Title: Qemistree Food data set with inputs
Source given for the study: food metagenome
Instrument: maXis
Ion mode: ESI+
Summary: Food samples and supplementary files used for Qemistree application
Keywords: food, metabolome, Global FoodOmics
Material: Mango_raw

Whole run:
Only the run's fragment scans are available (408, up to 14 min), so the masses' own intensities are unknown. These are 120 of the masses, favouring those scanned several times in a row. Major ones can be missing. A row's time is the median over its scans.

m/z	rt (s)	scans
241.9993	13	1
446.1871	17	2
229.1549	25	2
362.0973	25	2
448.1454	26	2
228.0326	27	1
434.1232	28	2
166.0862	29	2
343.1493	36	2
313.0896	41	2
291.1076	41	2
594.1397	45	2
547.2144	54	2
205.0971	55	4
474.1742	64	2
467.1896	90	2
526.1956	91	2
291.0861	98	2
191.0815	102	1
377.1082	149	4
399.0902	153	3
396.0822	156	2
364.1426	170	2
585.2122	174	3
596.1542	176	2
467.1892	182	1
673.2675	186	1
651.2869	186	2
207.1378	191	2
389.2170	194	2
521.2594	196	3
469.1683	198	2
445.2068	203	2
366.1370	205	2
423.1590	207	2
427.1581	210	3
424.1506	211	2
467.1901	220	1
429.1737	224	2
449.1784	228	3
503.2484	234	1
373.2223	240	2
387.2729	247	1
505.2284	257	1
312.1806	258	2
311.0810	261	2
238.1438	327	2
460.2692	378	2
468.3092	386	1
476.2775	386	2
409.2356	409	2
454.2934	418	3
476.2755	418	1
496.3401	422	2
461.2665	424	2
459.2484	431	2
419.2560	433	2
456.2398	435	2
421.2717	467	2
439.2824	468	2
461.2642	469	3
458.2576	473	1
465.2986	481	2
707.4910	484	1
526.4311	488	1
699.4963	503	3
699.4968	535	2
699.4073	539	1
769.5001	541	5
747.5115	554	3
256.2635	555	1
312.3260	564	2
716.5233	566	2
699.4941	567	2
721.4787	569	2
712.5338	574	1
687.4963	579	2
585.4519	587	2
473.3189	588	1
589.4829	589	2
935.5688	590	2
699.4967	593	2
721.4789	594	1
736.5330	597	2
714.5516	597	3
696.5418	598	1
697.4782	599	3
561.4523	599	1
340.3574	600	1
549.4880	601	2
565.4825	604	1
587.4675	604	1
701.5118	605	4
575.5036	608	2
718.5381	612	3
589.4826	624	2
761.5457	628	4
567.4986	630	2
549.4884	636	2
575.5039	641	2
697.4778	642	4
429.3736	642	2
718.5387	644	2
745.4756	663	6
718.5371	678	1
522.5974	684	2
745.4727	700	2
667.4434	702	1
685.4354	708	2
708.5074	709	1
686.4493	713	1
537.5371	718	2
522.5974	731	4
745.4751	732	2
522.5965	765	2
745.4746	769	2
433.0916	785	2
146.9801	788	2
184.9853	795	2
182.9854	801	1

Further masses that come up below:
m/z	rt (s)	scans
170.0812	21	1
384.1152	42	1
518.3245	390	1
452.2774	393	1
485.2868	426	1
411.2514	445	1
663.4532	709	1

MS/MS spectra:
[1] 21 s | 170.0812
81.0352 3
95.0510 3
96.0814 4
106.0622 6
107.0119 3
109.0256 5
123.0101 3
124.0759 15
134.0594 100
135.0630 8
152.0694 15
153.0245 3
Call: pyridoxine, C8H11NO3, [M+H]+, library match (level 2). SMILES Cc1ncc(CO)c(CO)c1O. Belongs to Pyridines and derivatives.
Assigned peaks:
- 96.0814 = C6H10N+
- 124.0759 = C7H10NO+
- 134.0594 = C8H8NO+

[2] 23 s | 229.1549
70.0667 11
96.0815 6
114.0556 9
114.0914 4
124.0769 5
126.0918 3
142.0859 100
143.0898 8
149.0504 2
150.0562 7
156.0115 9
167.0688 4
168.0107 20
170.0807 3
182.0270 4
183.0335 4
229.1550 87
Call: [M]+ of C11H21N2O3, probably Tmap, CC(C(=O)N1CCCC1C(=O)[O-])[N+](C)(C)C. A better scan would help confirm this.
Assigned peaks:
- 96.0815 = C6H10N+
- 114.0556 = C5H8NO2+
- 142.0859 = C7H12NO2+
- 229.1550 = C11H21N2O3+ (precursor)
Possible structures for C11H20N2O3 [M]+ (probability):
- 0.73 Tmap, CC(C(=O)N1CCCC1C(=O)[O-])[N+](C)(C)C
- 0.27 something else

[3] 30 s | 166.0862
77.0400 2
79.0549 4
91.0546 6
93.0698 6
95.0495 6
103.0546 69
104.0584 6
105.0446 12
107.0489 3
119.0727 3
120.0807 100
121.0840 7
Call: [M+H]+ of Phenylalanine (C9H11NO2); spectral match. NC(Cc1ccccc1)C(=O)O.
Assigned peaks:
- 79.0549 = C6H7+ (*c1ccccc1)
- 91.0546 = C7H7+ benzyl/tropylium
- 93.0698 = C7H9+ (*Cc1ccccc1)
- 95.0495 = C6H7O+
- 103.0546 = C8H7+
- 120.0807 = C8H10N+ phenylalanine immonium

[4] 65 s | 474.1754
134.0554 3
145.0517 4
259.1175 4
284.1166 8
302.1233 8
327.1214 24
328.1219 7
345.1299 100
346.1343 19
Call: [M+H]+ of C20H23N7O7, probably Folinic acid, Nc1nc(=O)c2c([nH]1)NCC(CNc1ccc(C(=O)NC(CCC(=O)O)C(=O)O)cc1)N2C=O. Likely class: Carboxylic acids and derivatives.
Assigned peaks:
- 302.1233 = C13H20NO7+
- 345.1299 = C15H17N6O4+
Possible structures for C20H23N7O7 [M+H]+ (probability):
- 0.74 Folinic acid, Nc1nc(=O)c2c([nH]1)NCC(CNc1ccc(C(=O)NC(CCC(=O)O)C(=O)O)cc1)N2C=O
- 0.05 CN1C(=O)c2nc(N)nc(=O)n2CC1CNc1ccc(C(=O)NC(CCC(=O)O)C(=O)O)cc1
- 0.03 10-Formyltetrahydrofolate, Nc1nc2c(c(=O)[nH]1)NC(CN(C=O)c1ccc(C(=O)NC(CCC(=O)O)C(=O)O)cc1)CN2
- 0.18 something else

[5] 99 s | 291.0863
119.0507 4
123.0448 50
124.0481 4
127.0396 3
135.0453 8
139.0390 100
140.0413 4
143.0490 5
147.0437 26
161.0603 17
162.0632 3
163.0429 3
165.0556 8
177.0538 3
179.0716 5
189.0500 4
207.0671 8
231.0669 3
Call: Neutral formula C15H14O6 ([M+H]+); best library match epicatechin, SMILES Oc1cc(O)c2c(c1)OC(c1ccc(O)c(O)c1)C(O)C2. Ambiguous: 3`,4,4`,5,7-Pentahydroxyflavan (Oc1cc(O)c2c(c1)OC(c1ccc(O)c(O)c1)CC2O) fits too. Class: Phenylpropanoids and polyketides > Flavonoids.
Assigned peaks:
- 123.0448 = C7H7O2+
- 127.0396 = C6H7O3+
- 139.0390 = C7H7O3+
- 143.0490 = C10H7O+
- 147.0437 = C9H7O2+
- 161.0603 = C10H9O2+
- 177.0538 = C10H9O3+

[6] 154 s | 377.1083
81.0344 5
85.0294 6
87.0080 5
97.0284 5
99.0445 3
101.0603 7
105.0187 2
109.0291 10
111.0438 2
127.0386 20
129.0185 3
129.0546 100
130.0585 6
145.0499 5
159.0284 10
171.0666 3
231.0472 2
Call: Tentatively Furaneol 4-(6-malonylglucoside), CC1=C(OC2OC(COC(=O)CC(=O)O)C(O)C(O)C2O)C(=O)C(C)O1 or a related isomer (C15H20O11, [M+H]+).
Assigned peaks:
- 81.0344 = C5H5O+
- 87.0080 = C3H3O3+
- 97.0284 = C5H5O2+
- 101.0603 = C5H9O2+
- 109.0291 = C6H5O2+
- 127.0386 = C6H7O3+
- 129.0546 = C6H9O3+
- 145.0499 = C6H9O4+
- 159.0284 = C6H7O5+

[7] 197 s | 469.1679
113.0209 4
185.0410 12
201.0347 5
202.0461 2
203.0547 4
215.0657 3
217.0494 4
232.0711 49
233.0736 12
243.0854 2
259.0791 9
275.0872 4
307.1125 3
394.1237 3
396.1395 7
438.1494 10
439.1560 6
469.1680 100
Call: Tentatively COc1cc(C=CCO)cc(OC)c1OC(CO)COC1OC(CO)C(O)C(O)C1O or a related isomer (C20H30O11, [M+Na]+).
Assigned peaks:
- 113.0209 = C3H6NaO3+
- 185.0410 = C6H10NaO5+
- 203.0547 = C8H11O6+
- 217.0494 = C12H9O4+
- 232.0711 = C11H13NaO4+•
- 243.0854 = C11H15O6+
- 259.0791 = C9H16NaO7+
- 396.1395 = C17H25NaO9+•
- 438.1494 = C19H27NaO10+•
- 439.1560 = C19H28NaO10+
- 469.1680 = C20H30NaO11+ (precursor)

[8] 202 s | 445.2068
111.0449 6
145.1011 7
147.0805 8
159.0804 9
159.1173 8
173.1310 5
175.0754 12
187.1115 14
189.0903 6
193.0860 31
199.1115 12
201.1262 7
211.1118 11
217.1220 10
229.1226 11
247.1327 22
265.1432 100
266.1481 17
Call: C21H32O10, [M+H]+, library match (level 2). SMILES CC(C=CC1(O)C2(C)COC1(C)CC(OC1OC(CO)C(O)C(O)C1O)C2)=CC(=O)O Isomers are not excluded.
Assigned peaks:
- 111.0449 = C6H7O2+
- 145.1011 = C11H13+
- 147.0805 = C10H11O+
- 159.0804 = C11H11O+
- 159.1173 = C12H15+
- 175.0754 = C11H11O2+
- 187.1115 = C13H15O+
- 189.0903 = C12H13O2+
- 193.0860 = C11H13O3+
- 199.1115 = C14H15O+
- 211.1118 = C15H15O+
- 217.1220 = C14H17O2+
- 229.1226 = C15H17O2+
- 247.1327 = C15H19O3+
- 265.1432 = C15H21O4+

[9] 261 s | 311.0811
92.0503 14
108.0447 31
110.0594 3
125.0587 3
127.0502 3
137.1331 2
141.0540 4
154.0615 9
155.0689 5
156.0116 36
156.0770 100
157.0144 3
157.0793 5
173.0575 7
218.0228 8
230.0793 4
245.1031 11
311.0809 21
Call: [M+H]+ of C12H14N4O4S, probably Sulfadimethoxine, COc1cc(NS(=O)(=O)c2ccc(N)cc2)nc(OC)n1. Likely class: Benzene and substituted derivatives.
Assigned peaks:
- 92.0503 = C6H6N+ (*c1ccc(N)cc1)
- 108.0447 = C6H6NO+
- 141.0540 = C7H9O3+
- 154.0615 = C6H8N3O2+ (*Nc1cc(OC)nc(OC)n1)
- 156.0116 = C6H6NO2S+ (*S(=O)(=O)c1ccc(N)cc1)
- 156.0770 = C6H10N3O2+ (*Nc1cc(OC)nc(OC)n1)
- 218.0228 = C6H8N3O4S+ (*S(=O)(=O)Nc1cc(OC)nc(OC)n1)
- 245.1031 = C12H13N4O2+
- 311.0809 = C12H15N4O4S+ (precursor)
Possible structures for C12H14N4O4S [M+H]+ (probability):
- 0.79 Sulfadimethoxine, COc1cc(NS(=O)(=O)c2ccc(N)cc2)nc(OC)n1
- 0.09 sulphamoprine, COc1cc(OC)nc(NS(=O)(=O)c2ccc(N)cc2)n1
- 0.05 Sulfadoxine, COc1ncnc(NS(=O)(=O)c2ccc(N)cc2)c1OC
- 0.07 something else

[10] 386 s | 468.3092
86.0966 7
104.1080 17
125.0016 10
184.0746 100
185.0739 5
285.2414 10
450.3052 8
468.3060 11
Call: lysophosphatidylcholine; LPC 14:0; C22H46NO7P; [M+H]+. Branching and the place of the chain on the backbone are not determined.
Assigned peaks:
- 86.0966 = C5H12N+
- 285.2414 = C17H33O3+
- 468.3060 = C22H47NO7P+ (precursor)

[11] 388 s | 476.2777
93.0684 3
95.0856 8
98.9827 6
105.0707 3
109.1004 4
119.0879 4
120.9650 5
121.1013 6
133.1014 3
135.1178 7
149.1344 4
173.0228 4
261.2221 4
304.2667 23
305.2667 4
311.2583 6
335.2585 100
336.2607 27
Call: LPE 18:3, C23H42NO7P, [M+H]+; lysophosphatidylethanolamine by its class-specific fragments.
Assigned peaks:
- 95.0856 = C7H11+
- 121.1013 = C9H13+
- 135.1178 = C10H15+
- 261.2221 = C18H29O+
- 311.2583 = C19H35O3+
- 335.2585 = C21H35O3+

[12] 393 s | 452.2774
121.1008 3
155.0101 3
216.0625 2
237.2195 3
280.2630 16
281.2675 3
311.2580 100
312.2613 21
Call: [M+H]+ of LPE 16:1, C21H42NO7P (rule-based lipid annotation). Double-bond position and branching are not determined.
Assigned peaks:
- 280.2630 = C18H34NO+
- 311.2580 = C19H35O3+

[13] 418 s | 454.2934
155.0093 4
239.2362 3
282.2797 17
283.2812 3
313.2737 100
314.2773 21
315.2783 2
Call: Lipid: LPE 16:0 (C21H44NO7P, [M+H]+). Branching and the place of the chain on the backbone are not determined.
Assigned peaks:
- 282.2797 = C18H36NO+
- 313.2737 = C19H37O3+

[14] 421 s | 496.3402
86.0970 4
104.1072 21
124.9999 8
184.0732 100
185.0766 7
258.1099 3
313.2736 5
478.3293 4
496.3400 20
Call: Lipid: LPC 16:0 (C24H50NO7P, [M+H]+). The spectrum gives chain length, not branching or attachment site.
Assigned peaks:
- 86.0970 = C5H12N+
- 104.1072 = C5H14NO+
- 124.9999 = C2H6O4P+
- 184.0732 = C5H15NO4P+
- 313.2736 = C19H37O3+
- 496.3400 = C24H51NO7P+ (precursor)

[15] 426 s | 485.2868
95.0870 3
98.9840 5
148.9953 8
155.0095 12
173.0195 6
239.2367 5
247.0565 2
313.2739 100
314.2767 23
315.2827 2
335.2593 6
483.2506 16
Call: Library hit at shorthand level: LPG 16:0 | C22H45O9P | [M+H]+. Class: lysophosphatidylglycerol.
Assigned peaks:
- 155.0095 = C3H8O5P+
- 239.2367 = C16H31O+
- 313.2739 = C19H37O3+

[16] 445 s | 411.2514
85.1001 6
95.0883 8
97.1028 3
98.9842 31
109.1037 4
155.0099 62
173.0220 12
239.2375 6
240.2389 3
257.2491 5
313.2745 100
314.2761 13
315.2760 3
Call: Probably LPA 16:0, C19H39O7P, as [M+H]+.
Assigned peaks:
- 98.9842 = H4O4P+
- 155.0099 = C3H8O5P+
- 239.2375 = C16H31O+
- 313.2745 = C19H37O3+

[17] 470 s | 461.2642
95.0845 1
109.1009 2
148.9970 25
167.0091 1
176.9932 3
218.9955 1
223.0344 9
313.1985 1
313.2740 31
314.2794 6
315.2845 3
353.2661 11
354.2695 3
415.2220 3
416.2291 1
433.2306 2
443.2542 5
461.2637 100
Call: Tentatively CCCCCCCCCCCCCCCC(=O)OCC(O)COP(=O)(O)OCC or a related isomer (C21H43O7P, [M+Na]+). Likely class: Glycerophospholipids.
Assigned peaks:
- 109.1009 = C8H13+
- 148.9970 = C2H7NaO4P+
- 176.9932 = C3H7NaO5P+
- 223.0344 = C5H13NaO6P+
- 313.2740 = C19H37O3+
- 353.2661 = C19H38NaO4+
- 415.2220 = C19H37NaO6P+
- 443.2542 = C21H41NaO6P+
- 461.2637 = C21H43NaO7P+ (precursor)

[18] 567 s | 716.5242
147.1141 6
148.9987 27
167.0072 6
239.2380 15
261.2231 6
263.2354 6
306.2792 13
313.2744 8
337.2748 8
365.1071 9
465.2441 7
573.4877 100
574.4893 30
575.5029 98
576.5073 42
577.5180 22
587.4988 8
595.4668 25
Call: phosphatidylethanolamine; PE 34:2; C39H74NO8P; [M+H]+.
Assigned peaks:
- 306.2792 = C20H36NO+
- 313.2744 = C19H37O3+
- 337.2748 = C21H37O3+
- 573.4877 = C37H65O4+
- 575.5029 = C37H67O4+
- 577.5180 = C37H69O4+

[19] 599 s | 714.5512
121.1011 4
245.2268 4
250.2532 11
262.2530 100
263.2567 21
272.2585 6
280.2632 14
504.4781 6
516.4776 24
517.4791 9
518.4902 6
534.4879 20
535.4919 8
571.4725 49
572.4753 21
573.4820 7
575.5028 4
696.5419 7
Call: A weak lead: HexCer 34:2;O3, C40H75NO9, [M+H]+.
Assigned peaks:
- 245.2268 = C18H29+
- 250.2532 = C17H32N+
- 262.2530 = C18H32N+
- 272.2585 = C16H34NO2+
- 280.2632 = C18H34NO+
- 504.4781 = C33H62NO2+
- 516.4776 = C34H62NO2+
- 534.4879 = C34H64NO3+
- 571.4725 = C37H63O4+
- 696.5419 = C40H74NO8+

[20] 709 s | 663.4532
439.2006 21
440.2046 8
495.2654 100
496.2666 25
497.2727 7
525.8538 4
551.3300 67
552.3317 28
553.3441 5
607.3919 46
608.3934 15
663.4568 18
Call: [M+H]+ of Tris(2,4-di-tert-butylphenyl)phosphate (C42H63O4P); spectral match. CC(C)(C)c1ccc(OP(=O)(Oc2ccc(C(C)(C)C)cc2C(C)(C)C)Oc2ccc(C(C)(C)C)cc2C(C)(C)C)c(C(C)(C)C)c1 Stereochemistry is not determined.
Assigned peaks:
- 495.2654 = C30H40O4P+
- 551.3300 = C34H48O4P+
- 607.3919 = C38H56O4P+
- 663.4568 = C42H64O4P+ (precursor)

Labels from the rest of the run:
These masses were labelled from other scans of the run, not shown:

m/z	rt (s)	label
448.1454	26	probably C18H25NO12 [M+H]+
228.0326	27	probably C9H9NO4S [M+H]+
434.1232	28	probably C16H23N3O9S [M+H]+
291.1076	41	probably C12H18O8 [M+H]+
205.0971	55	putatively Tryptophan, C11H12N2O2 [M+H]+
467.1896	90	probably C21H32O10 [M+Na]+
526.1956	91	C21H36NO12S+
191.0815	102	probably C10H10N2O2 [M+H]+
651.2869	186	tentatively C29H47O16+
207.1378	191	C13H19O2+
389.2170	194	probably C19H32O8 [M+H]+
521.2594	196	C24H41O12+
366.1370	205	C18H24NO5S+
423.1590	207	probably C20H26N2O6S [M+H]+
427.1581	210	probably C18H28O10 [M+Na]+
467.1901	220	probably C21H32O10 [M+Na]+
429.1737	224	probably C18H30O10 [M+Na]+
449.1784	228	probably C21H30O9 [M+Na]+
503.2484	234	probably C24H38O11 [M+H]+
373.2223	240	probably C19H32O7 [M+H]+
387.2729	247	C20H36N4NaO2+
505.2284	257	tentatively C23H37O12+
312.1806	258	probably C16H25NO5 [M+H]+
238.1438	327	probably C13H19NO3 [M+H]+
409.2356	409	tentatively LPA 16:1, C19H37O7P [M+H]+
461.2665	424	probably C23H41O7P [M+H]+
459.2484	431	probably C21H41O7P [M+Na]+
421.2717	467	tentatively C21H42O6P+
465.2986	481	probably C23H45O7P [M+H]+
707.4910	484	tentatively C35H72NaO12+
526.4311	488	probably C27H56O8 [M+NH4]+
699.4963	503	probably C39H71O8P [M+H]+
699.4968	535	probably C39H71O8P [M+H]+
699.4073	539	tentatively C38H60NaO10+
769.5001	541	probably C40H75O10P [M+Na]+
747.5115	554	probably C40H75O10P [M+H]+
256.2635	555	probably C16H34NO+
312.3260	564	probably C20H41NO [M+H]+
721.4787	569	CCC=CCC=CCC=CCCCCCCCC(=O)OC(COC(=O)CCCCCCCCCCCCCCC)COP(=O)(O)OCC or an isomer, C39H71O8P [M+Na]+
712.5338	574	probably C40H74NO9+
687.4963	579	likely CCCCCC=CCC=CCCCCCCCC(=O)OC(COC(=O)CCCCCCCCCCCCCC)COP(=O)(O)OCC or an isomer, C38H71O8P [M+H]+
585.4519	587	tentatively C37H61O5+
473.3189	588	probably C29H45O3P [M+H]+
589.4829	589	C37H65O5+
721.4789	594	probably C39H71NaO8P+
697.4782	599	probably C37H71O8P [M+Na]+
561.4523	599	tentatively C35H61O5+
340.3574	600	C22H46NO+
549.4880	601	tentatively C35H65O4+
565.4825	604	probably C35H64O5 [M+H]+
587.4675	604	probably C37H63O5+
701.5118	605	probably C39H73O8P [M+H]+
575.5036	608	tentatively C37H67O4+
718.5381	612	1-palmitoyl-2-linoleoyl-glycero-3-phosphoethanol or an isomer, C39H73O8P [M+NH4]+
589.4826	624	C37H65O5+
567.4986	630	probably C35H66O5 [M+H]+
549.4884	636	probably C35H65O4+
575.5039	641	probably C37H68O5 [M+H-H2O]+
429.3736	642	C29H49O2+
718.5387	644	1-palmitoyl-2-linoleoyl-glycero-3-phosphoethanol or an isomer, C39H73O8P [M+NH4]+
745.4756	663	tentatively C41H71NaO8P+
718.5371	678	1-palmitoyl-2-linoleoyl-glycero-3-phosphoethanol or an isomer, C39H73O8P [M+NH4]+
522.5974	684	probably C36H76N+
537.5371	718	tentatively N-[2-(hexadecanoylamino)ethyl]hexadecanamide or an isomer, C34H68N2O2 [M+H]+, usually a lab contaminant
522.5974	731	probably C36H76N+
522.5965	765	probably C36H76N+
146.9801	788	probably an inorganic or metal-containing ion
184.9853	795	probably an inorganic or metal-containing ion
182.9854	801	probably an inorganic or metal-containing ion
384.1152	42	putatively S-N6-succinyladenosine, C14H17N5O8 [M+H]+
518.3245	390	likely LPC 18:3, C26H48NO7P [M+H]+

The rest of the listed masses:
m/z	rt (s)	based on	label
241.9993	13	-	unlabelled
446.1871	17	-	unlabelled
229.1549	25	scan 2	likely Tmap, C11H21N2O3 [M]+
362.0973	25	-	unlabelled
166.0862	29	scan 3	putatively Phenylalanine, C9H11NO2 [M+H]+
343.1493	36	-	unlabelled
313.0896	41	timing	probably [M+Na]+ of the molecule that gives 291.1076 (C12H18O8)
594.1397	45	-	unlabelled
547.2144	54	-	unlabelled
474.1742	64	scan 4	likely Folinic acid, C20H23N7O7 [M+H]+
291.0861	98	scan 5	putatively epicatechin or an isomer, C15H14O6 [M+H]+
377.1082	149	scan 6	tentatively Furaneol 4-(6-malonylglucoside) or an isomer, C15H20O11 [M+H]+
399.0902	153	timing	probably [M+Na]+ of the molecule that gives 377.1082 (tentatively Furaneol 4-(6-malonylglucoside) or an isomer)
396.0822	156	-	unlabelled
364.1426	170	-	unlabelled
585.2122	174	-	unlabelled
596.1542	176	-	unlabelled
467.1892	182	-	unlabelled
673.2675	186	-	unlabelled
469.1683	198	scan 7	tentatively COc1cc(C=CCO)cc(OC)c1OC(CO)COC1OC(CO)C(O)C(O)C1O or an isomer, C20H30O11 [M+Na]+
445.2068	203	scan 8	putatively CC(C=CC1(O)C2(C)COC1(C)CC(OC1OC(CO)C(O)C(O)C1O)C2)=CC(=O)O or an isomer, C21H32O10 [M+H]+
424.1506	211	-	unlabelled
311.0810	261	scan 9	likely Sulfadimethoxine, C12H14N4O4S [M+H]+, often an added standard
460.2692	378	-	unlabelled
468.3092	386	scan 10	LPC 14:0, C22H46NO7P [M+H]+
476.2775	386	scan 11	LPE 18:3, C23H42NO7P [M+H]+
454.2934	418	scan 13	LPE 16:0, C21H44NO7P [M+H]+
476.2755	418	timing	probably [M+Na]+ of the molecule that gives 454.2934 (LPE 16:0)
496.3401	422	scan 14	LPC 16:0, C24H50NO7P [M+H]+
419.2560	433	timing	probably [M+H-H2O]+ of the molecule that gives 459.2484 (C21H41O7P)
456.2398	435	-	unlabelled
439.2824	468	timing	probably [M+H]+ of the molecule that gives 461.2642 (tentatively CCCCCCCCCCCCCCCC(=O)OCC(O)COP(=O)(O)OCC or an isomer)
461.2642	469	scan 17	tentatively CCCCCCCCCCCCCCCC(=O)OCC(O)COP(=O)(O)OCC or an isomer, C21H43O7P [M+Na]+
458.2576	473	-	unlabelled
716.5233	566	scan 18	PE 34:2, C39H74NO8P [M+H]+
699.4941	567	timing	probably [M+H]+ of the molecule that gives 721.4787 (C39H71O8P)
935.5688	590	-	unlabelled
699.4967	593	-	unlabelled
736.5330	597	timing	probably [M+Na]+ of the molecule that gives 714.5516 (tentatively HexCer 34:2;O3)
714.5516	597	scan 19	tentatively HexCer 34:2;O3, C40H75NO9 [M+H]+
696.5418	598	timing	probably [M+H-H2O]+ of the molecule that gives 714.5516 (tentatively HexCer 34:2;O3)
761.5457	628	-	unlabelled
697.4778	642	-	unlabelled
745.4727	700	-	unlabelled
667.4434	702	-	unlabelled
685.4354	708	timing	probably [M+Na]+ of the molecule that gives 663.4532 (putatively Tris(2,4-di-tert-butylphenyl)phosphate), usually a lab contaminant
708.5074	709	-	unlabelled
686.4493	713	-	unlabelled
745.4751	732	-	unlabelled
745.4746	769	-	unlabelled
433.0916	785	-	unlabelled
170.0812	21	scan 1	putatively pyridoxine, C8H11NO3 [M+H]+
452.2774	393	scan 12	LPE 16:1, C21H42NO7P [M+H]+
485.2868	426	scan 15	putatively LPG 16:0, C22H45O9P [M+H]+
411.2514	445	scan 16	likely LPA 16:0, C19H39O7P [M+H]+
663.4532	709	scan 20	putatively Tris(2,4-di-tert-butylphenyl)phosphate, C42H63O4P [M+H]+, usually a lab contaminant

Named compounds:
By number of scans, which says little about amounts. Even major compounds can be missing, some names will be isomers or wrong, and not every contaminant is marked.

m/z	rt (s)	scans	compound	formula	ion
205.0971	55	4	putatively Tryptophan	C11H12N2O2	[M+H]+
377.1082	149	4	tentatively Furaneol 4-(6-malonylglucoside) or an isomer	C15H20O11	[M+H]+
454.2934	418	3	LPE 16:0	C21H44NO7P	[M+H]+
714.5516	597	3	tentatively HexCer 34:2;O3	C40H75NO9	[M+H]+
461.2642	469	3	tentatively CCCCCCCCCCCCCCCC(=O)OCC(O)COP(=O)(O)OCC or an isomer	C21H43O7P	[M+Na]+
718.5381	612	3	1-palmitoyl-2-linoleoyl-glycero-3-phosphoethanol or an isomer	C39H73O8P	[M+NH4]+
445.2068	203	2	putatively CC(C=CC1(O)C2(C)COC1(C)CC(OC1OC(CO)C(O)C(O)C1O)C2)=CC(=O)O or an isomer	C21H32O10	[M+H]+
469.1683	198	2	tentatively COc1cc(C=CCO)cc(OC)c1OC(CO)COC1OC(CO)C(O)C(O)C1O or an isomer	C20H30O11	[M+Na]+
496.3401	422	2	LPC 16:0	C24H50NO7P	[M+H]+
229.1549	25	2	likely Tmap	C11H21N2O3	[M]+
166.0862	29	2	putatively Phenylalanine	C9H11NO2	[M+H]+
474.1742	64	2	likely Folinic acid	C20H23N7O7	[M+H]+
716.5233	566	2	PE 34:2	C39H74NO8P	[M+H]+
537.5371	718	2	tentatively N-[2-(hexadecanoylamino)ethyl]hexadecanamide or an isomer, usually a lab contaminant	C34H68N2O2	[M+H]+
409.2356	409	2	tentatively LPA 16:1	C19H37O7P	[M+H]+
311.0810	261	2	likely Sulfadimethoxine, often an added standard	C12H14N4O4S	[M+H]+
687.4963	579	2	likely CCCCCC=CCC=CCCCCCCCC(=O)OC(COC(=O)CCCCCCCCCCCCCC)COP(=O)(O)OCC or an isomer	C38H71O8P	[M+H]+
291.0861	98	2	putatively epicatechin or an isomer	C15H14O6	[M+H]+
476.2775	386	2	LPE 18:3	C23H42NO7P	[M+H]+
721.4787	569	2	CCC=CCC=CCC=CCCCCCCCC(=O)OC(COC(=O)CCCCCCCCCCCCCCC)COP(=O)(O)OCC or an isomer	C39H71O8P	[M+Na]+
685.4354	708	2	putatively Tris(2,4-di-tert-butylphenyl)phosphate, usually a lab contaminant	C42H63O4P	probably [M+Na]+
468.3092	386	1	LPC 14:0	C22H46NO7P	[M+H]+
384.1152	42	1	putatively S-N6-succinyladenosine	C14H17N5O8	[M+H]+
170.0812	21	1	putatively pyridoxine	C8H11NO3	[M+H]+
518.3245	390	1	likely LPC 18:3	C26H48NO7P	[M+H]+
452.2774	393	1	LPE 16:1	C21H42NO7P	[M+H]+
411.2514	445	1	likely LPA 16:0	C19H39O7P	[M+H]+
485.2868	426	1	putatively LPG 16:0	C22H45O9P	[M+H]+